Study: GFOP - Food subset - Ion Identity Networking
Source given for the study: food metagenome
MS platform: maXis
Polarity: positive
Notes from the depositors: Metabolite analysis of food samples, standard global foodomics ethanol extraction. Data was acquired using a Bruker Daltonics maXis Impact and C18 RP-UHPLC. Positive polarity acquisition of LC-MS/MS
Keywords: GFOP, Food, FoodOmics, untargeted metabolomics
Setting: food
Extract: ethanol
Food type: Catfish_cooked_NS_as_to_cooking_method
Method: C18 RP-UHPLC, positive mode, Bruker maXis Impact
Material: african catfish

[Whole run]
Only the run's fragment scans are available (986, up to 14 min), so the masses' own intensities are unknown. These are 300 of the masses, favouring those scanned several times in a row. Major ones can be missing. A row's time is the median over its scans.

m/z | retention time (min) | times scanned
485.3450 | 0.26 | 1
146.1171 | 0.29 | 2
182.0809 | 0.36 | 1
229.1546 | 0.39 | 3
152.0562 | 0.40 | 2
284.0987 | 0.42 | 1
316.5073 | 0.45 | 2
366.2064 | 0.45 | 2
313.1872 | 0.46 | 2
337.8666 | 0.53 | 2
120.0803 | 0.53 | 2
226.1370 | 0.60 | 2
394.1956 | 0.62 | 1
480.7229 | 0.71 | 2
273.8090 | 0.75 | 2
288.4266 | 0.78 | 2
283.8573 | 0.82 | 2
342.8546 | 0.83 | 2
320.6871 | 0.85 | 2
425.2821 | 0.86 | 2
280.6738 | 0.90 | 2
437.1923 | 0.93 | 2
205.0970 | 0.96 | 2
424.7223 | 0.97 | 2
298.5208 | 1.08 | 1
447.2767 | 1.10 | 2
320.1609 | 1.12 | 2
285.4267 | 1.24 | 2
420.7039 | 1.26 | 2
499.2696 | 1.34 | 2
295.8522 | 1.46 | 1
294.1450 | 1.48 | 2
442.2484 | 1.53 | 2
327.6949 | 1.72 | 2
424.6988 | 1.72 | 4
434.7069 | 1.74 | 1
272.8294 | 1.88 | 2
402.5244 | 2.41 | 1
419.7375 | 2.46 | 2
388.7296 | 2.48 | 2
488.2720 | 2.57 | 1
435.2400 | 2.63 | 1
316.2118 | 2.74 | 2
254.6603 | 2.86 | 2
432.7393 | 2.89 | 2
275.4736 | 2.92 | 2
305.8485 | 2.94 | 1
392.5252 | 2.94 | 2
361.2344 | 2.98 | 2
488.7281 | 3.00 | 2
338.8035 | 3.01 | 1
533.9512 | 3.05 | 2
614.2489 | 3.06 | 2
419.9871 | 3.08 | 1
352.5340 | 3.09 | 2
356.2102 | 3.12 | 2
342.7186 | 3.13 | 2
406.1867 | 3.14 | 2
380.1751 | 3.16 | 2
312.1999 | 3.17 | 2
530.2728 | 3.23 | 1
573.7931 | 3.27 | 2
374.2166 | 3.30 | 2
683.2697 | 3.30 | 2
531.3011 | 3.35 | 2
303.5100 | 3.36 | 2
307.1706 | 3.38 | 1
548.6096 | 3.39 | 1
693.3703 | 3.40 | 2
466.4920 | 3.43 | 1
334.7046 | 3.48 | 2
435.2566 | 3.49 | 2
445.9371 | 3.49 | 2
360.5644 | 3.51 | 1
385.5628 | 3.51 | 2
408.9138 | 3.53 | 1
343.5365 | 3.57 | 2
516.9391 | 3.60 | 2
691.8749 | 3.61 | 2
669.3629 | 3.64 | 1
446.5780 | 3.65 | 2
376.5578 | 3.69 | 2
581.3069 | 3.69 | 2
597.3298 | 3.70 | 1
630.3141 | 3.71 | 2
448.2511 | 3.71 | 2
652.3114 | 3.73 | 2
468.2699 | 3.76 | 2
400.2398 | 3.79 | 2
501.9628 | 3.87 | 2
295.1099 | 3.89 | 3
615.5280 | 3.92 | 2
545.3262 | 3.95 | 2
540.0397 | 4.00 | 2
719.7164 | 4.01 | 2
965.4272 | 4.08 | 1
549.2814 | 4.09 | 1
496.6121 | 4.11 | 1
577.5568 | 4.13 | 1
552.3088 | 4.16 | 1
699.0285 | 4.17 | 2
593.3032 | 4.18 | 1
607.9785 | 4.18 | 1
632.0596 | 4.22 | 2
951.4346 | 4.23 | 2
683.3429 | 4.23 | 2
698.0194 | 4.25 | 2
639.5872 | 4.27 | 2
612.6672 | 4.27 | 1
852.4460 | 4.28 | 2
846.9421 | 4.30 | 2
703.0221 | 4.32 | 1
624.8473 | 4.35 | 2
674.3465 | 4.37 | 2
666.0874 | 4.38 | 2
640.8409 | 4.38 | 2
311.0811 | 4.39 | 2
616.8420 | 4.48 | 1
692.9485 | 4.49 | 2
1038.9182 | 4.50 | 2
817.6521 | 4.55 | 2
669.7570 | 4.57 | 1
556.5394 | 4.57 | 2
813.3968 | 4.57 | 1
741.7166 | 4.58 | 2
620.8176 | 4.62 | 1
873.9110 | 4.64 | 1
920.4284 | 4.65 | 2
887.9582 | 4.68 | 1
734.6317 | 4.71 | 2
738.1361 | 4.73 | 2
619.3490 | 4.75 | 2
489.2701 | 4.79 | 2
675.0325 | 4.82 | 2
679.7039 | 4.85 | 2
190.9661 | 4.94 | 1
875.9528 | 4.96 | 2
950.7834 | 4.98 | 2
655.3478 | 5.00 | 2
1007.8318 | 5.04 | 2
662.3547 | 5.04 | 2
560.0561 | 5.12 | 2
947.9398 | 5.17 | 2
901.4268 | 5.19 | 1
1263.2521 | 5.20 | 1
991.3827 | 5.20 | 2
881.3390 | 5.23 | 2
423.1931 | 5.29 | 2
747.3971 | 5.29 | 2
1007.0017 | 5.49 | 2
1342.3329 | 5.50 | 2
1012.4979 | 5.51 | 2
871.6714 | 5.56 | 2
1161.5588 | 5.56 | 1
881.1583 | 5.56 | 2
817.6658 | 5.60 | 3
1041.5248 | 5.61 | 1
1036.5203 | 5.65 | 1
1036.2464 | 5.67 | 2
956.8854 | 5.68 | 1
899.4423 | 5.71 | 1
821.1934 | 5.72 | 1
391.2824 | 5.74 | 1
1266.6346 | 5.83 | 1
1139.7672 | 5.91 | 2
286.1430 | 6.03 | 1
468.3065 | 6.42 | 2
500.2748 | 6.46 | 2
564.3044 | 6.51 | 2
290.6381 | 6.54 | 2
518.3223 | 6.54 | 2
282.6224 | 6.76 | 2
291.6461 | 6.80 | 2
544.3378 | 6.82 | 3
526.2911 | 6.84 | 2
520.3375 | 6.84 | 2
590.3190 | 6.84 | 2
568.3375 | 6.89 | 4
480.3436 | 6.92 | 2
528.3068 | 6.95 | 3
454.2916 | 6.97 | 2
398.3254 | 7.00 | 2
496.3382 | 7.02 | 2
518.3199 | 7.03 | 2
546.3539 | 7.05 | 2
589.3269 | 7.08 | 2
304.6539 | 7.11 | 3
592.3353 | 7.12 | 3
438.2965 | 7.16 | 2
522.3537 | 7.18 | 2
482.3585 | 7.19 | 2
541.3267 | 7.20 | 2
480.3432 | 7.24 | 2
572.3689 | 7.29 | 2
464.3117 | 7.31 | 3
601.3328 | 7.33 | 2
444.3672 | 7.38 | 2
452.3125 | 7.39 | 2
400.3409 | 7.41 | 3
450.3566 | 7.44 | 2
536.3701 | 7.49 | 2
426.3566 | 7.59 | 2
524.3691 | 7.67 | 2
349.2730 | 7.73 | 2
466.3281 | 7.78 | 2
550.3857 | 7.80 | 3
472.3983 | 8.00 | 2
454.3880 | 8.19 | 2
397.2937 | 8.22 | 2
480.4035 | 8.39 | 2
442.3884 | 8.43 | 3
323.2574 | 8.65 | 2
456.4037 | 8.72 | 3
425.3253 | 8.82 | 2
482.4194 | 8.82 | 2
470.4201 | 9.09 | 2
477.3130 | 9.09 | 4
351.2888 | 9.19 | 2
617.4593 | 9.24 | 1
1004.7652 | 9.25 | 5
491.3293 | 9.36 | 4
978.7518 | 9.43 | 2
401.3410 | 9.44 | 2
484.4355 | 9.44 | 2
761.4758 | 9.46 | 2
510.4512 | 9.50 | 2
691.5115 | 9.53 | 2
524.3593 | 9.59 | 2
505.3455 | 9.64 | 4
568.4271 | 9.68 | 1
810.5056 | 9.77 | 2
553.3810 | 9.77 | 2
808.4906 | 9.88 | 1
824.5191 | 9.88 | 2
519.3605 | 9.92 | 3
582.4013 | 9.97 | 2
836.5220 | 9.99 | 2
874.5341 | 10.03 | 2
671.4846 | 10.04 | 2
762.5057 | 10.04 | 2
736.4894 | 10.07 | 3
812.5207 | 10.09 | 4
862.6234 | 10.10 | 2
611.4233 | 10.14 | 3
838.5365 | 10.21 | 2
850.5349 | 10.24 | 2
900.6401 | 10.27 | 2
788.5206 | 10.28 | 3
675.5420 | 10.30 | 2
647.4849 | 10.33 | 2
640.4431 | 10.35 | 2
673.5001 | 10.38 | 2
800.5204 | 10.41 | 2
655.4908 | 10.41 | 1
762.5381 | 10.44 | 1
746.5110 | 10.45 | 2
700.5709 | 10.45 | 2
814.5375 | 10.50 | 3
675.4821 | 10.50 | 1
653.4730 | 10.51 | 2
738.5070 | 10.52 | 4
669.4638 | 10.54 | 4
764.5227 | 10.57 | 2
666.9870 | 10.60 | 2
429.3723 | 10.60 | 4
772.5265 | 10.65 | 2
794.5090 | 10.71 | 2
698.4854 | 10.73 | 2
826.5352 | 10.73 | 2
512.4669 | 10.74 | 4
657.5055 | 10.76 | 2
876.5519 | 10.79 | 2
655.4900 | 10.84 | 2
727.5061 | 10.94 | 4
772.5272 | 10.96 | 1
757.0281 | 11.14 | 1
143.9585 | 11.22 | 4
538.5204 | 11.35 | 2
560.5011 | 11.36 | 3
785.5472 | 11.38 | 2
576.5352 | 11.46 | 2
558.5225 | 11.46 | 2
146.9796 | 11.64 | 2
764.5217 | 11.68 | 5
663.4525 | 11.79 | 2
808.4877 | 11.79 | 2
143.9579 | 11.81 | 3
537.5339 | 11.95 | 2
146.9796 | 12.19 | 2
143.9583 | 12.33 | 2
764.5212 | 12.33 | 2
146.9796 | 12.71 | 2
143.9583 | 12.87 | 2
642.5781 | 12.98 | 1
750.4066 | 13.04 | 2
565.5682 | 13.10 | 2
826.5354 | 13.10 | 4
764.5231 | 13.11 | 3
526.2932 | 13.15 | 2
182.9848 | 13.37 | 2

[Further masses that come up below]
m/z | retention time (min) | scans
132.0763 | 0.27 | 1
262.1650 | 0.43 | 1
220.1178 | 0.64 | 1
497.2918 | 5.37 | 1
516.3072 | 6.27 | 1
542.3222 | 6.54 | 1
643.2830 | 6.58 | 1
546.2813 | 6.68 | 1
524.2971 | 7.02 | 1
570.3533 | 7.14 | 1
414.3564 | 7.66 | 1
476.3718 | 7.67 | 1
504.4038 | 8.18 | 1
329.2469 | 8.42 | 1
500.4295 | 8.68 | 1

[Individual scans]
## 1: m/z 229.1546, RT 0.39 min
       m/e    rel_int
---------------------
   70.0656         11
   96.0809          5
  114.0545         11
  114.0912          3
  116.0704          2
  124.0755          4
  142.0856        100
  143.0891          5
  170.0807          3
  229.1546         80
Tentatively Tmap, CC(C(=O)N1CCCC1C(=O)[O-])[N+](C)(C)C (C11H21N2O3, [M]+).
Chance of each structure:
  Tmap, CC(C(=O)N1CCCC1C(=O)[O-])[N+](C)(C)C as [M]+ (0.69)
  C[N+](C)(C)CCC(=O)N1CCCC1C(=O)O as [M]+ (in silico) (0.03)
  other (0.28)
Assigned peaks:
  70.0656 C4H8N+
  96.0809 C6H10N+
  114.0545 C5H8NO2+
  124.0755 C7H10NO+
  142.0856 C7H12NO2+ (loss of C4H9NO)
  229.1546 C11H21N2O3+ precursor

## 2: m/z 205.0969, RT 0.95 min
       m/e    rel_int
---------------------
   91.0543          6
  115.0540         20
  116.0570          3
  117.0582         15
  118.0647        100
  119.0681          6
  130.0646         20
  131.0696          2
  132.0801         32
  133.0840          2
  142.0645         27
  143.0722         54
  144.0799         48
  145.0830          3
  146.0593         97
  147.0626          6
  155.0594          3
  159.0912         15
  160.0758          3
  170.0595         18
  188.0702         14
Neutral formula C11H12N2O2 ([M+H]+); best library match Tryptophan, SMILES NC(Cc1c[nH]c2ccccc12)C(=O)O.
Assigned peaks:
  91.0543 C7H7+
  115.0540 C9H7+ (loss of C2H6N2O2)
  118.0647 C8H8N+ (loss of C3H5NO2)
  130.0646 C9H8N+ indolylmethyl (quinolinium)
  132.0801 C9H10N+ (loss of C2H3NO2)
  142.0645 C10H8N+ (loss of CH5NO2)
  143.0722 C10H9N+•
  144.0799 C10H10N+ (loss of CH3NO2)
  146.0593 C9H8NO+ (loss of C2H5NO)
  159.0912 C10H11N2+ tryptophan immonium
  170.0595 C11H8NO+ (loss of H2O + NH3)
  188.0702 C11H10NO2+ (loss of NH3)

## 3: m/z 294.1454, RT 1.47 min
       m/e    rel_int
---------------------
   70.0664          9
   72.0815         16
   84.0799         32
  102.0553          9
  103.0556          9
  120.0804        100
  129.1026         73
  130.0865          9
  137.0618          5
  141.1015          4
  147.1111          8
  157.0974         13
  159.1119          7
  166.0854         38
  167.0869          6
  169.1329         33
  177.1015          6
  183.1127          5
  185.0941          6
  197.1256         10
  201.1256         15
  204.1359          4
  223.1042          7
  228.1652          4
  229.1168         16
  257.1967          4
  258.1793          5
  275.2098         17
Tentatively Phe-Gln, NC(=O)CCC(NC(=O)C(N)Cc1ccccc1)C(=O)O or a related isomer (C14H19N3O4, [M+H]+). The call may need more than this one scan.
Chance of each structure for C14H19N3O4 [M+H]+:
  Phe-Gln, NC(=O)CCC(NC(=O)C(N)Cc1ccccc1)C(=O)O (0.39)
  other (0.61)
Assigned peaks:
  84.0799 C5H10N+
  102.0553 C4H8NO2+
  130.0865 C6H12NO2+
  141.1015 C7H13N2O+
  147.1111 C6H15N2O2+
  159.1119 C7H15N2O2+
  166.0854 C9H12NO2+
  169.1329 C9H17N2O+
  177.1015 C10H13N2O+
  183.1127 C9H15N2O2+
  201.1256 C12H15N3+•
  229.1168 C10H17N2O4+ (loss of C4H3N)

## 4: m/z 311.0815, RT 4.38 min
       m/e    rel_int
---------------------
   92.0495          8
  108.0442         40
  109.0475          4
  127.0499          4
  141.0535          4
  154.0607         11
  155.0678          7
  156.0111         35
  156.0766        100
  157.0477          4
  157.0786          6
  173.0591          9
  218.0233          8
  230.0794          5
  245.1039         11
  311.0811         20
Likely Sulfadimethoxine, COc1cc(NS(=O)(=O)c2ccc(N)cc2)nc(OC)n1 (C12H14N4O4S, [M+H]+).
Chance of each structure for C12H14N4O4S [M+H]+:
  Sulfadimethoxine, COc1cc(NS(=O)(=O)c2ccc(N)cc2)nc(OC)n1 (0.79)
  sulphamoprine, COc1cc(OC)nc(NS(=O)(=O)c2ccc(N)cc2)n1 (0.09)
  Sulfadoxine, COc1ncnc(NS(=O)(=O)c2ccc(N)cc2)c1OC (0.05)
  other (0.07)
Assigned peaks:
  92.0495 C6H6N+
  108.0442 C6H6NO+
  127.0499 C5H7N2O2+
  141.0535 C7H9O3+
  154.0607 C6H8N3O2+
  156.0111 C6H6NO2S+
  156.0766 C6H10N3O2+
  311.0811 C12H15N4O4S+ precursor

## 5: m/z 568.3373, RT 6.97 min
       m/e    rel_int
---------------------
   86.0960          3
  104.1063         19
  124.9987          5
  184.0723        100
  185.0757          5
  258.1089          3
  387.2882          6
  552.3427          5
Lipid: LPC 22:6 (C30H50NO7P, [M+H]+).
Assigned peaks:
  104.1063 C5H14NO+
  124.9987 C2H6O4P+
  184.0723 C5H15NO4P+
  387.2882 C25H39O3+

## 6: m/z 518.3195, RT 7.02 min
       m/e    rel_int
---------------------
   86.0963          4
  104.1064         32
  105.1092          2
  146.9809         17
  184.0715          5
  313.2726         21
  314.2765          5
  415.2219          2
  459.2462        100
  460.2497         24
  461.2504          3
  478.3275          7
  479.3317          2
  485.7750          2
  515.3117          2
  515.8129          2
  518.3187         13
Level 3: C24H50NO7P | [M+Na]+ | LPC 16:0 or isomer.
Assigned peaks:
  86.0963 C5H12N+
  104.1064 C5H14NO+
  146.9809 C2H5NaO4P+
  313.2726 C19H37O3+
  459.2462 C21H41NaO7P+ (loss of C3H9N)

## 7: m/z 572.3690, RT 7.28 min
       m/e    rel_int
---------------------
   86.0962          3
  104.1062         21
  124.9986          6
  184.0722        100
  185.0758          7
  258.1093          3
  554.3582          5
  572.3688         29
LPC 22:4, C30H54NO7P, [M+H]+; lysophosphatidylcholine by its class-specific fragments.
Assigned peaks:
  104.1062 C5H14NO+
  124.9986 C2H6O4P+
  184.0722 C5H15NO4P+
  554.3582 C30H53NO6P+ (loss of H2O)
  572.3688 C30H55NO7P+ precursor

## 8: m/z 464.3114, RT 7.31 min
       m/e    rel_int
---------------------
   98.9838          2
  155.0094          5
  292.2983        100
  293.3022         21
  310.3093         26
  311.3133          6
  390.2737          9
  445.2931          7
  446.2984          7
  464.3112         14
C23H46NO6P, seen as [M+H]+: LPE O-18:2.
Assigned peaks:
  155.0094 C3H8O5P+
  292.2983 C20H38N+
  310.3093 C20H40NO+
  390.2737 C20H41NO4P+ (loss of C3H6O2)
  446.2984 C23H45NO5P+ (loss of H2O)
  464.3112 C23H47NO6P+ precursor

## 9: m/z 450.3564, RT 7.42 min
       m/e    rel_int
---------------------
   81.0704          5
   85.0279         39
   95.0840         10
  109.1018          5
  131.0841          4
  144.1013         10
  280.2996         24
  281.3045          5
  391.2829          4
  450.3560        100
Fragments are those of a acylcarnitine. Mass fits CAR 20:3, C27H47NO4, as [M+H]+.
Assigned peaks:
  81.0704 C6H9+
  85.0279 C4H5O2+
  131.0841 C10H11+
  144.1013 C7H14NO2+
  280.2996 C19H38N+
  391.2829 C24H39O4+ (loss of C3H9N)
  450.3560 C27H48NO4+ precursor

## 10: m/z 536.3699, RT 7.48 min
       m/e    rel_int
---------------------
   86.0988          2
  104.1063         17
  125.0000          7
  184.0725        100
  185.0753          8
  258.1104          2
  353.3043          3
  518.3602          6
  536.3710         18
Fragments are those of a lysophosphatidylcholine. Mass fits LPC 19:1, C27H54NO7P, as [M+H]+.
Assigned peaks:
  104.1063 C5H14NO+
  125.0000 C2H6O4P+
  184.0725 C5H15NO4P+
  518.3602 C27H53NO6P+ (loss of H2O)
  536.3710 C27H55NO7P+ precursor

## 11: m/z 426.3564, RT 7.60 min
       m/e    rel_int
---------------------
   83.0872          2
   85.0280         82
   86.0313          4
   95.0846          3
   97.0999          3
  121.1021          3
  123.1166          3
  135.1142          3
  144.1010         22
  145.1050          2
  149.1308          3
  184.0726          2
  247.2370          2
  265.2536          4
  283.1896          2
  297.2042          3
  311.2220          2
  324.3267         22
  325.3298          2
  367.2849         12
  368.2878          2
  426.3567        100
Lipid: CAR 18:1 (C25H47NO4, [M+H]+).
Assigned peaks:
  85.0280 C4H5O2+
  144.1010 C7H14NO2+
  426.3567 C25H48NO4+ precursor

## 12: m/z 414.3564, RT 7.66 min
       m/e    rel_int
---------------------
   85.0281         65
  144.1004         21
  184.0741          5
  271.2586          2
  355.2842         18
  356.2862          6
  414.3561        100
[M+H]+ of CAR 17:0, C24H47NO4 (rule-based lipid annotation).
Assigned peaks:
  85.0281 C4H5O2+
  144.1004 C7H14NO2+
  355.2842 C21H39O4+ (loss of C3H9N)
  414.3561 C24H48NO4+ precursor

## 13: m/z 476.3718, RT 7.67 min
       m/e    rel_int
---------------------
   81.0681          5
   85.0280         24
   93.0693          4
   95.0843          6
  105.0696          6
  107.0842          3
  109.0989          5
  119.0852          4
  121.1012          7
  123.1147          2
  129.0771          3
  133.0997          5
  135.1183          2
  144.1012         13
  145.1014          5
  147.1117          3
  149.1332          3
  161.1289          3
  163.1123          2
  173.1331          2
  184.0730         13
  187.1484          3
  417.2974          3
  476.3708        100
[M+H]+ of CAR 22:4, C29H49NO4 (rule-based lipid annotation).
Assigned peaks:
  85.0280 C4H5O2+
  93.0693 C7H9+
  95.0843 C7H11+
  105.0696 C8H9+
  107.0842 C8H11+
  119.0852 C9H11+
  121.1012 C9H13+
  133.0997 C10H13+
  144.1012 C7H14NO2+
  417.2974 C26H41O4+ (loss of C3H9N)
  476.3708 C29H50NO4+ precursor

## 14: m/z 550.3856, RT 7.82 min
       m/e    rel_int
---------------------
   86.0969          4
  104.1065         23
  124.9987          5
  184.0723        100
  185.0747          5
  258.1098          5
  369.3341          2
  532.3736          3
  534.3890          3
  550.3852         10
LPC 20:1, C28H56NO7P, [M+H]+; lysophosphatidylcholine by its class-specific fragments.
Assigned peaks:
  104.1065 C5H14NO+
  124.9987 C2H6O4P+
  184.0723 C5H15NO4P+
  550.3852 C28H57NO7P+ precursor

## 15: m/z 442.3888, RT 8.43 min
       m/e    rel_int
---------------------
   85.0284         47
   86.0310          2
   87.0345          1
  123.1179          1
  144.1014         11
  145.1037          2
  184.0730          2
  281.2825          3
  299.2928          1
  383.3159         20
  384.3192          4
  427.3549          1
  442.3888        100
CAR 19:0, C26H51NO4, [M+H]+; acylcarnitine by its class-specific fragments. The spectrum gives chain length, not branching or attachment site.
Assigned peaks:
  85.0284 C4H5O2+
  144.1014 C7H14NO2+
  281.2825 C19H37O+
  383.3159 C23H43O4+ (loss of C3H9N)
  442.3888 C26H52NO4+ precursor

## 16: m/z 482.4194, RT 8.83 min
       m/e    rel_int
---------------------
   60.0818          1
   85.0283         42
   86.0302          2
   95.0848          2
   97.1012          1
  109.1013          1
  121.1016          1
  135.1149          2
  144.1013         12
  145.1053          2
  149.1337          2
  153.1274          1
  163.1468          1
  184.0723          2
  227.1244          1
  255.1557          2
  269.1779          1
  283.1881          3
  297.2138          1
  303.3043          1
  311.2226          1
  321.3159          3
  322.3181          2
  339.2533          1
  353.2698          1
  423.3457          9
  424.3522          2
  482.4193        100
Fragments are those of a acylcarnitine. Mass fits CAR 22:1, C29H55NO4, as [M+H]+.
Assigned peaks:
  85.0283 C4H5O2+
  95.0848 C7H11+
  144.1013 C7H14NO2+
  283.1881 C16H27O4+
  423.3457 C26H47O4+ (loss of C3H9N)
  482.4193 C29H56NO4+ precursor

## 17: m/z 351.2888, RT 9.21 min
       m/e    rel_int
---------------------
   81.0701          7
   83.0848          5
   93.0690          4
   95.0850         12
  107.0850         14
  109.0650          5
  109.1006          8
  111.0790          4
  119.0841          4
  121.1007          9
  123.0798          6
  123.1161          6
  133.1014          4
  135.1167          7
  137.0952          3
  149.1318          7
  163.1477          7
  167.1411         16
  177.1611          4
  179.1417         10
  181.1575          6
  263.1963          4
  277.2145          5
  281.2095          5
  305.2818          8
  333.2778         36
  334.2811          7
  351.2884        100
Tentatively 3,4-Dimethyl-5-pentyl-2-furanundecanoic acid, CCCCCc1oc(CCCCCCCCCCC(=O)O)c(C)c1C or a related isomer (C22H38O3, [M+H]+).
Chance of each structure for C22H38O3 [M+H]+:
  3,4-Dimethyl-5-pentyl-2-furanundecanoic acid, CCCCCc1oc(CCCCCCCCCCC(=O)O)c(C)c1C (0.41)
  11-(5-hexyl-4-methylfuran-2-yl)undecanoic acid, CCCCCCc1oc(CCCCCCCCCCC(=O)O)cc1C (0.04)
  other (0.55)
Assigned peaks:
  81.0701 C6H9+
  83.0848 C6H11+
  93.0690 C7H9+
  95.0850 C7H11+
  107.0850 C8H11+
  109.0650 C7H9O+
  109.1006 C8H13+
  111.0790 C7H11O+
  119.0841 C9H11+
  121.1007 C9H13+
  123.0798 C8H11O+
  123.1161 C9H15+
  133.1014 C10H13+
  135.1167 C10H15+
  137.0952 C9H13O+
  149.1318 C11H17+
  163.1477 C12H19+
  167.1411 C11H19O+
  179.1417 C12H19O+
  181.1575 C12H21O+
  277.2145 C18H29O2+ (loss of C4H10O)
  281.2095 C17H29O3+ (loss of C5H10)
  305.2818 C21H37O+ (loss of CH2O2)
  333.2778 C22H37O2+ (loss of H2O)
  351.2884 C22H39O3+ precursor

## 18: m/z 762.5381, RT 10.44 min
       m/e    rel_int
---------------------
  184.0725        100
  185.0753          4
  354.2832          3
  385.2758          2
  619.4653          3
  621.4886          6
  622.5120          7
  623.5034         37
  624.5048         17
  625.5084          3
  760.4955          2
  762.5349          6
Lipid: PC O-36:7 (C44H76NO7P, [M+H]+).
Assigned peaks:
  184.0725 C5H15NO4P+
  623.5034 C41H67O4+
  762.5349 C44H77NO7P+ precursor

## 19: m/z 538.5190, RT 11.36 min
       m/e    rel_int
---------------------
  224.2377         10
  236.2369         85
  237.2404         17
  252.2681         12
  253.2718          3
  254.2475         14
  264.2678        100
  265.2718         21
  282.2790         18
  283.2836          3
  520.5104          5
[M+H]+ of Cer 34:1;O2, C34H67NO3 (rule-based lipid annotation).
Assigned peaks:
  236.2369 C16H30N+
  252.2681 C17H34N+
  254.2475 C16H32NO+
  264.2678 C18H34N+
  282.2790 C18H36NO+

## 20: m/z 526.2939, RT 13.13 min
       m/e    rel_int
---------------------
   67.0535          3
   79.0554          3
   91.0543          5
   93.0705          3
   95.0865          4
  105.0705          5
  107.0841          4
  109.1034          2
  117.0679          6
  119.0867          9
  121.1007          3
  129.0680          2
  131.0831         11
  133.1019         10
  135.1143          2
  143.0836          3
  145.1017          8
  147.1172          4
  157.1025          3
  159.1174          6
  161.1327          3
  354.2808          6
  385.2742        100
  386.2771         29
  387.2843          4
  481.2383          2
Lipid: LPE 22:6 (C27H44NO7P, [M+H]+).
Assigned peaks:
  91.0543 C7H7+
  107.0841 C8H11+

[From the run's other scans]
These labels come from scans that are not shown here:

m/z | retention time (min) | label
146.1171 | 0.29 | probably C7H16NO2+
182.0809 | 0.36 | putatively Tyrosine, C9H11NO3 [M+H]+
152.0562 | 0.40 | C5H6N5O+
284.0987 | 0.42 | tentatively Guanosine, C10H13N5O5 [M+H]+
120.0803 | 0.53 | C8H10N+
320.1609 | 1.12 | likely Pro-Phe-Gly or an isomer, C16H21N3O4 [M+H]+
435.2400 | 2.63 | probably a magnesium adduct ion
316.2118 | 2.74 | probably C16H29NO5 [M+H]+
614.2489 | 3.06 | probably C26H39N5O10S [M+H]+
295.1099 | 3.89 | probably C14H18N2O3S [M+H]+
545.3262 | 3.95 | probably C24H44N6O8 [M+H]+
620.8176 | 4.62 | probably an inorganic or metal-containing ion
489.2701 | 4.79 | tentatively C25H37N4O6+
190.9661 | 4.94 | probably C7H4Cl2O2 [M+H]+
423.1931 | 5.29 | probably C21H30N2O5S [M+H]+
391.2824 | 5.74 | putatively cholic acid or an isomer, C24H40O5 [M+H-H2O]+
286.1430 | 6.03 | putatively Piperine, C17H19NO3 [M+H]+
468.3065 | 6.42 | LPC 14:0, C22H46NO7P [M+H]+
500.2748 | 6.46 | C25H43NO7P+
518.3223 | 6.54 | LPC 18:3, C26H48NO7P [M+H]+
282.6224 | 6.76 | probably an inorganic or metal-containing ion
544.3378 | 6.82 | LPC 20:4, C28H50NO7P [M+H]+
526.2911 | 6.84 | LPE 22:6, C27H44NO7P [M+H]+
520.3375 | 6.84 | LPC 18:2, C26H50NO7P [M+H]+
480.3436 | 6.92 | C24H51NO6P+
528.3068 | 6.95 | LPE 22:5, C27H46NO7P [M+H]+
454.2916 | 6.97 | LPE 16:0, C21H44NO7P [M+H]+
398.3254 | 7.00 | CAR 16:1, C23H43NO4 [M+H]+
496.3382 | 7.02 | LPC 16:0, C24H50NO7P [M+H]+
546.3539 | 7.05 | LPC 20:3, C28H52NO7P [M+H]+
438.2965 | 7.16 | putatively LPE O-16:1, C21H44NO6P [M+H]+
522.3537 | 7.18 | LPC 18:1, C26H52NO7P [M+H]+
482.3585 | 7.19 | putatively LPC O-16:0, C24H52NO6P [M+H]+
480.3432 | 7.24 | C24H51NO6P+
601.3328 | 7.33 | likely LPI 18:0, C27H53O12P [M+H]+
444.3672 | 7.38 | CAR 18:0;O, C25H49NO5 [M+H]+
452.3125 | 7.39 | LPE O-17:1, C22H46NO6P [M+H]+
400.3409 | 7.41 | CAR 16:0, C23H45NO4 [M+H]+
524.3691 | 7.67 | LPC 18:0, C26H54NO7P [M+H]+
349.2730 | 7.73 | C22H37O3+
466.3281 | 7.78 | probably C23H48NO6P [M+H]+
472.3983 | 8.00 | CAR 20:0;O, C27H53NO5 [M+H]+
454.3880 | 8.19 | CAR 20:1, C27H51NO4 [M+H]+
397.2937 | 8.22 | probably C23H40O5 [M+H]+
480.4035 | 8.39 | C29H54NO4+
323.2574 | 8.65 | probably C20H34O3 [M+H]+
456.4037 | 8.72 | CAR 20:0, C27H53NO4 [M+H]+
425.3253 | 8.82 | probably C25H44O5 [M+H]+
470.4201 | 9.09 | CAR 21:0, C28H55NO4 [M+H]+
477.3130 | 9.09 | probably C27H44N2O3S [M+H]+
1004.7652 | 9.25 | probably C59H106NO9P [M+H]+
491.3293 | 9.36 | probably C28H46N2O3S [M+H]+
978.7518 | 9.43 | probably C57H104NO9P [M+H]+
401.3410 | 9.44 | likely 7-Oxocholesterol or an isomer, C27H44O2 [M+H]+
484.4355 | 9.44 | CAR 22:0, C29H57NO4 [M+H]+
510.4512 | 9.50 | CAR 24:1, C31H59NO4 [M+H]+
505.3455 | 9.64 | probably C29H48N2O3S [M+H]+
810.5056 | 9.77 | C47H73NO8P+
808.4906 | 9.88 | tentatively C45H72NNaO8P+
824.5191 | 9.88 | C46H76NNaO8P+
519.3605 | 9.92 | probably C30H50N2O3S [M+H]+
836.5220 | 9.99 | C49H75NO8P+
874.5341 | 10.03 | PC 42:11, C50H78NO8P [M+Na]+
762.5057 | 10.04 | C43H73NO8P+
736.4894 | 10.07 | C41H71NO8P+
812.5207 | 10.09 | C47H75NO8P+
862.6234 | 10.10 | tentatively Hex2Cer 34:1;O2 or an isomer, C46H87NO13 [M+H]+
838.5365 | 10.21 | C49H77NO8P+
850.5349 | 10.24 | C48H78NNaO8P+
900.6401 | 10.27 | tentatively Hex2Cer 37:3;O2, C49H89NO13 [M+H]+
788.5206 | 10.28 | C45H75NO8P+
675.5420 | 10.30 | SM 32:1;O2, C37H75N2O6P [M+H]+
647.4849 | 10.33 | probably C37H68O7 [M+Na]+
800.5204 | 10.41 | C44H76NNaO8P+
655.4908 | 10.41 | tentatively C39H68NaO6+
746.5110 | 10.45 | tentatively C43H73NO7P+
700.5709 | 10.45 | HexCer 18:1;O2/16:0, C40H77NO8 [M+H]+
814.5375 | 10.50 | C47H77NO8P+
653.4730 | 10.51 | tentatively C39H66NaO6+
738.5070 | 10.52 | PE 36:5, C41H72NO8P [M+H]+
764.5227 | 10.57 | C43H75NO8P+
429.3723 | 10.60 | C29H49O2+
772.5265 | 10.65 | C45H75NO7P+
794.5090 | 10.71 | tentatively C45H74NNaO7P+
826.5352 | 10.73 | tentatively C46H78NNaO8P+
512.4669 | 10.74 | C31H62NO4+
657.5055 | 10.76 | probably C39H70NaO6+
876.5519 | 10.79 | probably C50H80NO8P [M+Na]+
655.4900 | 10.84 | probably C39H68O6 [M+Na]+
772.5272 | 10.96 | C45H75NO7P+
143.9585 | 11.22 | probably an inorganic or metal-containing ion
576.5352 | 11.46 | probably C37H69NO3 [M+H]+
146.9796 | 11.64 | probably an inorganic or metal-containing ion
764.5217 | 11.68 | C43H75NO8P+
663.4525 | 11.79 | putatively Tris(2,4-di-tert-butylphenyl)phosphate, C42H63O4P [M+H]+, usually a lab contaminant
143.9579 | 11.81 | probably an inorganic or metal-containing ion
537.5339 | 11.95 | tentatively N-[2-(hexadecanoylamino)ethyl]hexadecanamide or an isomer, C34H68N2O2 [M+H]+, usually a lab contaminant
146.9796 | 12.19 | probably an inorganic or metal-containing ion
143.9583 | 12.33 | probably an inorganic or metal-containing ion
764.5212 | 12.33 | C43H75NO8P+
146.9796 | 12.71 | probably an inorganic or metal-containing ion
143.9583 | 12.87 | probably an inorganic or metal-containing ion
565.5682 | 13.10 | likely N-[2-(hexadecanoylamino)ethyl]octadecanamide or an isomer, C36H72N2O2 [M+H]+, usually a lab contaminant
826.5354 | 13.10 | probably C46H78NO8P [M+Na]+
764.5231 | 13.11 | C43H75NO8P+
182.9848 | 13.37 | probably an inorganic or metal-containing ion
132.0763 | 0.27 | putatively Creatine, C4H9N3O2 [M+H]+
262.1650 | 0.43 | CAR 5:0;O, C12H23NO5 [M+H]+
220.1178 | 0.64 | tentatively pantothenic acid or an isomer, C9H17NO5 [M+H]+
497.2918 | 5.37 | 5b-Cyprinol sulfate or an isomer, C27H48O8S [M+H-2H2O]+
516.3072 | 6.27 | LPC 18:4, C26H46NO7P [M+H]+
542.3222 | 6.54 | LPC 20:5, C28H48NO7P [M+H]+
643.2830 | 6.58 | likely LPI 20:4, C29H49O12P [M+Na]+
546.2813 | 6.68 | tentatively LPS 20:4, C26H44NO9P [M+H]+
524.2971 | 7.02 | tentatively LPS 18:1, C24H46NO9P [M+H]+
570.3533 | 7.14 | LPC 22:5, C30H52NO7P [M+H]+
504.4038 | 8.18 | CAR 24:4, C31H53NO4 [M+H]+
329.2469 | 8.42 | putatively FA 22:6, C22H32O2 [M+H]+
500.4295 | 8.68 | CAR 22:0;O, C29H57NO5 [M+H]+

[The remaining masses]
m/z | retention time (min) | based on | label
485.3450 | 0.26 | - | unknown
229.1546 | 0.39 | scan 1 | tentatively Tmap, C11H21N2O3 [M]+
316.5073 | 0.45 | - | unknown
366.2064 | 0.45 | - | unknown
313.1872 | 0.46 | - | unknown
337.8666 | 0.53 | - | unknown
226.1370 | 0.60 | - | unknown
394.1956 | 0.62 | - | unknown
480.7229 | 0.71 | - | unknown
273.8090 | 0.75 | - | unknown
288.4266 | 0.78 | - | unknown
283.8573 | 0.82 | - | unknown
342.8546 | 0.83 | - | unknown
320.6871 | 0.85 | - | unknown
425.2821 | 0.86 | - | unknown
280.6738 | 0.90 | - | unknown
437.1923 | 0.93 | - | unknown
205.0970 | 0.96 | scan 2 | putatively Tryptophan, C11H12N2O2 [M+H]+
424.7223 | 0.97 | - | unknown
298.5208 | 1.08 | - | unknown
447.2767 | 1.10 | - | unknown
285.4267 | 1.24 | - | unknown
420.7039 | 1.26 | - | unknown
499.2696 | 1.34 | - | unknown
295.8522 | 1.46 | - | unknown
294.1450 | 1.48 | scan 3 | tentatively Phe-Gln or an isomer, C14H19N3O4 [M+H]+
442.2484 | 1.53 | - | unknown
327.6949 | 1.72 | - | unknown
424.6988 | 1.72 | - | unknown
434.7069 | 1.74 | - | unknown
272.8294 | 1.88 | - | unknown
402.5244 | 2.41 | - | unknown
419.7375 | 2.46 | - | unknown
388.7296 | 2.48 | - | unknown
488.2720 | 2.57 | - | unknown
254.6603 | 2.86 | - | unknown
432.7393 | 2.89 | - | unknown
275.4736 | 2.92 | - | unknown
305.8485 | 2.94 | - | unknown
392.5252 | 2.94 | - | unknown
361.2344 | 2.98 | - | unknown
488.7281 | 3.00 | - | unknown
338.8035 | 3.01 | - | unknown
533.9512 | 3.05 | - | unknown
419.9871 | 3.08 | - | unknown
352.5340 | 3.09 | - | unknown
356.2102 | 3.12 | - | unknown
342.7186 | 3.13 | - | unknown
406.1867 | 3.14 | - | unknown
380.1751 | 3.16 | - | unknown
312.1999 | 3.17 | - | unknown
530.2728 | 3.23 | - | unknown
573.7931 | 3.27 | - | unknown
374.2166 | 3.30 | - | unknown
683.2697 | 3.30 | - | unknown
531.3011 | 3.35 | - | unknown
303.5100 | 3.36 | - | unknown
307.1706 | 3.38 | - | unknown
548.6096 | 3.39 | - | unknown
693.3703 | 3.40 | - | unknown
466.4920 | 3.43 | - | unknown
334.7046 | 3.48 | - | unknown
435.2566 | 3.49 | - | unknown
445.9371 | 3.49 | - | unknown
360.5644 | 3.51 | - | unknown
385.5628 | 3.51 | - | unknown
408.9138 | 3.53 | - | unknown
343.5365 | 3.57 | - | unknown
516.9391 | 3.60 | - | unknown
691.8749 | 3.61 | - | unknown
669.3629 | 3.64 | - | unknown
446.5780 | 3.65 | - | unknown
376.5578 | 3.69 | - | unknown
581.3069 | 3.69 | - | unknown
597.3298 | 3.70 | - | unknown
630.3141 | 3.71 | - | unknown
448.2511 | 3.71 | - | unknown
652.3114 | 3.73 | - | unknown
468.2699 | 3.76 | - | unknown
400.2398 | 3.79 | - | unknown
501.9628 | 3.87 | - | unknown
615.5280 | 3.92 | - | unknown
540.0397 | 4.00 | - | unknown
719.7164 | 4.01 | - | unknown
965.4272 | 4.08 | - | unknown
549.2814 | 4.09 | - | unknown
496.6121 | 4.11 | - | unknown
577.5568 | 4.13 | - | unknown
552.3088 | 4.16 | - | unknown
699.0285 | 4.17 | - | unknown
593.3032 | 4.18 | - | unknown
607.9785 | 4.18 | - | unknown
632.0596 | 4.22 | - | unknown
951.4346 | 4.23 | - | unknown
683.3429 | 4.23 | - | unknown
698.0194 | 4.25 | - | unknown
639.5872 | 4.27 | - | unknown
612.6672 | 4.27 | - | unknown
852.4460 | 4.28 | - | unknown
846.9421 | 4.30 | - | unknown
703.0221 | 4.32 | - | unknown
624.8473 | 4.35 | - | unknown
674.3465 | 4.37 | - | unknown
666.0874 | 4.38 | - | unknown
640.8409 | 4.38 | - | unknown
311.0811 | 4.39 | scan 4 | likely Sulfadimethoxine, C12H14N4O4S [M+H]+, often an added standard
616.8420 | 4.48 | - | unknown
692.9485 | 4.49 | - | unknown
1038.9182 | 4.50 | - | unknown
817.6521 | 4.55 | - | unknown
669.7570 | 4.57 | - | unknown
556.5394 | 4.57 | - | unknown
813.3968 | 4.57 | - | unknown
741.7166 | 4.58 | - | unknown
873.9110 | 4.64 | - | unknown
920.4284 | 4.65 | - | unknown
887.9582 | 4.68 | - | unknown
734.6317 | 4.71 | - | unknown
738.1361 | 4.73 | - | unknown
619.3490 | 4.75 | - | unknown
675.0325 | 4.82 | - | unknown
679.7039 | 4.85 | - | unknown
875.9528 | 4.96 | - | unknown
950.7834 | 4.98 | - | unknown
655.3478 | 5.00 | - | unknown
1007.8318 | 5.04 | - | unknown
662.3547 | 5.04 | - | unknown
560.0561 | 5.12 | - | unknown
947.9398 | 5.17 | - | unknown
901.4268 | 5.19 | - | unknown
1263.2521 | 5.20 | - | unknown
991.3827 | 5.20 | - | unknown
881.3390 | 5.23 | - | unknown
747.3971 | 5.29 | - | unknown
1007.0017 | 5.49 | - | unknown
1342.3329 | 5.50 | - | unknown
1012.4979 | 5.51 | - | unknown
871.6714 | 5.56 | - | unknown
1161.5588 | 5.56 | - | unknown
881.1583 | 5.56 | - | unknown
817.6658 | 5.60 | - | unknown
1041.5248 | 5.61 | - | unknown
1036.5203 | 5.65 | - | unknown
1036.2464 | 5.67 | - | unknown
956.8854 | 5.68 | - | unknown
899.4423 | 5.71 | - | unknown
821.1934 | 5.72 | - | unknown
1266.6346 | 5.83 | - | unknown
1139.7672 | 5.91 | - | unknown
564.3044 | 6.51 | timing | probably [M+Na]+ of the molecule that gives 542.3222 (LPC 20:5)
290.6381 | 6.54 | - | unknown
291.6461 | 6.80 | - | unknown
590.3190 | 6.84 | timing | probably [M+Na]+ of the molecule that gives 568.3375 (LPC 22:6)
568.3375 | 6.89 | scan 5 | LPC 22:6, C30H50NO7P [M+H]+
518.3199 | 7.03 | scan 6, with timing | probably [M+Na]+ of the molecule that gives 496.3382 (LPC 16:0)
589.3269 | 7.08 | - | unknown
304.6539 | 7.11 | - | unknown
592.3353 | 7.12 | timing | probably [M+Na]+ of the molecule that gives 570.3533 (LPC 22:5)
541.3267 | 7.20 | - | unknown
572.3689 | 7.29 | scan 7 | LPC 22:4, C30H54NO7P [M+H]+
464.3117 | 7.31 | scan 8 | putatively LPE O-18:2, C23H46NO6P [M+H]+
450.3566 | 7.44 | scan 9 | CAR 20:3, C27H47NO4 [M+H]+
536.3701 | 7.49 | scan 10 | LPC 19:1, C27H54NO7P [M+H]+
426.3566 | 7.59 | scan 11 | CAR 18:1, C25H47NO4 [M+H]+
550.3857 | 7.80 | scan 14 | LPC 20:1, C28H56NO7P [M+H]+
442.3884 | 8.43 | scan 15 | CAR 19:0, C26H51NO4 [M+H]+
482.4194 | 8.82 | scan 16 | CAR 22:1, C29H55NO4 [M+H]+
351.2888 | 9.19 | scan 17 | tentatively 3,4-Dimethyl-5-pentyl-2-furanundecanoic acid or an isomer, C22H38O3 [M+H]+
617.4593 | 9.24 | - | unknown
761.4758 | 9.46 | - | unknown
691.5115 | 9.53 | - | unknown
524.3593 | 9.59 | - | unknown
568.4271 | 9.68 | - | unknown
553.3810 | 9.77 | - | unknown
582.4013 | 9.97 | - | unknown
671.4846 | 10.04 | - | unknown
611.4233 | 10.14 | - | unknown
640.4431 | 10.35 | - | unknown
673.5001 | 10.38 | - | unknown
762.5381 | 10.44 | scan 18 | PC O-36:7, C44H76NO7P [M+H]+
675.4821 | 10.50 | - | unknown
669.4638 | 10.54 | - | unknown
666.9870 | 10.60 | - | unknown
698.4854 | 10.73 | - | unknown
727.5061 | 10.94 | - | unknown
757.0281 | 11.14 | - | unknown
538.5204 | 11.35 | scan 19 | Cer 34:1;O2, C34H67NO3 [M+H]+
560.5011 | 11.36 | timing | probably [M+Na]+ of the molecule that gives 538.5204 (Cer 34:1;O2)
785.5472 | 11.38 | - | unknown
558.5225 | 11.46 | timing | probably [M+H-H2O]+ of the molecule that gives 576.5352 (C37H69NO3)
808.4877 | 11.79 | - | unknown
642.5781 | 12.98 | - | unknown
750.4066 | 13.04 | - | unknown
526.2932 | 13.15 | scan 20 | LPE 22:6, C27H44NO7P [M+H]+
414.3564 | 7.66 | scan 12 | CAR 17:0, C24H47NO4 [M+H]+
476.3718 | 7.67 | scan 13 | CAR 22:4, C29H49NO4 [M+H]+

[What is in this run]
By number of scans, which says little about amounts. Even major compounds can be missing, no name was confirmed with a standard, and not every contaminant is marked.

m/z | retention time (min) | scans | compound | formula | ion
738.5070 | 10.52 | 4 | PE 36:5 | C41H72NO8P | [M+H]+
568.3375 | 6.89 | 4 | LPC 22:6 | C30H50NO7P | [M+H]+
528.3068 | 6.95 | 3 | LPE 22:5 | C27H46NO7P | [M+H]+
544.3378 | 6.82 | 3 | LPC 20:4 | C28H50NO7P | [M+H]+
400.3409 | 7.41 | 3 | CAR 16:0 | C23H45NO4 | [M+H]+
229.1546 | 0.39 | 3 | tentatively Tmap | C11H21N2O3 | [M]+
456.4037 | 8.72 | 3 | CAR 20:0 | C27H53NO4 | [M+H]+
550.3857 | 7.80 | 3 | LPC 20:1 | C28H56NO7P | [M+H]+
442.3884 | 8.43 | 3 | CAR 19:0 | C26H51NO4 | [M+H]+
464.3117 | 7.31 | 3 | putatively LPE O-18:2 | C23H46NO6P | [M+H]+
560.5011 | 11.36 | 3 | Cer 34:1;O2 | C34H67NO3 | probably [M+Na]+
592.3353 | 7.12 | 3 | LPC 22:5 | C30H52NO7P | probably [M+Na]+
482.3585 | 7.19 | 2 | putatively LPC O-16:0 | C24H52NO6P | [M+H]+
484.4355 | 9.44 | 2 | CAR 22:0 | C29H57NO4 | [M+H]+
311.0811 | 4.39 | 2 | likely Sulfadimethoxine, often an added standard | C12H14N4O4S | [M+H]+
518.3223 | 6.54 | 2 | LPC 18:3 | C26H48NO7P | [M+H]+
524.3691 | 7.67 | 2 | LPC 18:0 | C26H54NO7P | [M+H]+
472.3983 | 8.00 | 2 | CAR 20:0;O | C27H53NO5 | [M+H]+
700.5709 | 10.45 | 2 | HexCer 18:1;O2/16:0 | C40H77NO8 | [M+H]+
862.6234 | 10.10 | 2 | tentatively Hex2Cer 34:1;O2 or an isomer | C46H87NO13 | [M+H]+
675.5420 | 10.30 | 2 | SM 32:1;O2 | C37H75N2O6P | [M+H]+
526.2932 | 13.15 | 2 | LPE 22:6 | C27H44NO7P | [M+H]+
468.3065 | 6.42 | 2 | LPC 14:0 | C22H46NO7P | [M+H]+
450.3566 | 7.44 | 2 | CAR 20:3 | C27H47NO4 | [M+H]+
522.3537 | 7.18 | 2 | LPC 18:1 | C26H52NO7P | [M+H]+
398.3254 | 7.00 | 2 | CAR 16:1 | C23H43NO4 | [M+H]+
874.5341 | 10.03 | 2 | PC 42:11 | C50H78NO8P | [M+Na]+
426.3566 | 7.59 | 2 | CAR 18:1 | C25H47NO4 | [M+H]+
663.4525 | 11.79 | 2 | putatively Tris(2,4-di-tert-butylphenyl)phosphate, usually a lab contaminant | C42H63O4P | [M+H]+
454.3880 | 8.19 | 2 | CAR 20:1 | C27H51NO4 | [M+H]+
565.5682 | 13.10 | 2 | likely N-[2-(hexadecanoylamino)ethyl]octadecanamide or an isomer, usually a lab contaminant | C36H72N2O2 | [M+H]+
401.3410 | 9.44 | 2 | likely 7-Oxocholesterol or an isomer | C27H44O2 | [M+H]+
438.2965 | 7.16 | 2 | putatively LPE O-16:1 | C21H44NO6P | [M+H]+
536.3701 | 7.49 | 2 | LPC 19:1 | C27H54NO7P | [M+H]+
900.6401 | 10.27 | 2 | tentatively Hex2Cer 37:3;O2 | C49H89NO13 | [M+H]+
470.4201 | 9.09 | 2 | CAR 21:0 | C28H55NO4 | [M+H]+
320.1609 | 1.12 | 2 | likely Pro-Phe-Gly or an isomer | C16H21N3O4 | [M+H]+
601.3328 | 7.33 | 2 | likely LPI 18:0 | C27H53O12P | [M+H]+
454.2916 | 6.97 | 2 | LPE 16:0 | C21H44NO7P | [M+H]+
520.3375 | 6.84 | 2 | LPC 18:2 | C26H50NO7P | [M+H]+
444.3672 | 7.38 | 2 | CAR 18:0;O | C25H49NO5 | [M+H]+
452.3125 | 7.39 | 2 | LPE O-17:1 | C22H46NO6P | [M+H]+
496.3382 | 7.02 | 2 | LPC 16:0 | C24H50NO7P | [M+H]+
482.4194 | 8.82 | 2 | CAR 22:1 | C29H55NO4 | [M+H]+
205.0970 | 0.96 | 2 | putatively Tryptophan | C11H12N2O2 | [M+H]+
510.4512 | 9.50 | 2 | CAR 24:1 | C31H59NO4 | [M+H]+
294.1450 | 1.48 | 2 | tentatively Phe-Gln or an isomer | C14H19N3O4 | [M+H]+
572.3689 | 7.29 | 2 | LPC 22:4 | C30H54NO7P | [M+H]+
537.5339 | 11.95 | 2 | tentatively N-[2-(hexadecanoylamino)ethyl]hexadecanamide or an isomer, usually a lab contaminant | C34H68N2O2 | [M+H]+
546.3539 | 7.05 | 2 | LPC 20:3 | C28H52NO7P | [M+H]+
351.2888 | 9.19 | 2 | tentatively 3,4-Dimethyl-5-pentyl-2-furanundecanoic acid or an isomer | C22H38O3 | [M+H]+
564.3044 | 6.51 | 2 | LPC 20:5 | C28H48NO7P | probably [M+Na]+
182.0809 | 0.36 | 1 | putatively Tyrosine | C9H11NO3 | [M+H]+
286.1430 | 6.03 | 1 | putatively Piperine | C17H19NO3 | [M+H]+
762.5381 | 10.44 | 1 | PC O-36:7 | C44H76NO7P | [M+H]+
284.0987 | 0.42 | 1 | tentatively Guanosine | C10H13N5O5 | [M+H]+
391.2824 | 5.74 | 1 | putatively cholic acid or an isomer | C24H40O5 | [M+H-H2O]+
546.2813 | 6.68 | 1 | tentatively LPS 20:4 | C26H44NO9P | [M+H]+
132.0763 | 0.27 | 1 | putatively Creatine | C4H9N3O2 | [M+H]+
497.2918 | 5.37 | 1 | 5b-Cyprinol sulfate or an isomer | C27H48O8S | [M+H-2H2O]+
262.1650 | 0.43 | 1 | CAR 5:0;O | C12H23NO5 | [M+H]+
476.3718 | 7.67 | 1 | CAR 22:4 | C29H49NO4 | [M+H]+
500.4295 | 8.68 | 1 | CAR 22:0;O | C29H57NO5 | [M+H]+
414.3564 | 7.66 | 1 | CAR 17:0 | C24H47NO4 | [M+H]+
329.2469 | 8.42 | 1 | putatively FA 22:6 | C22H32O2 | [M+H]+
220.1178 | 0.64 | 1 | tentatively pantothenic acid or an isomer | C9H17NO5 | [M+H]+
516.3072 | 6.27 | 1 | LPC 18:4 | C26H46NO7P | [M+H]+
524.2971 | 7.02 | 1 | tentatively LPS 18:1 | C24H46NO9P | [M+H]+
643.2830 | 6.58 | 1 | likely LPI 20:4 | C29H49O12P | [M+Na]+
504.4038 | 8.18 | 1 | CAR 24:4 | C31H53NO4 | [M+H]+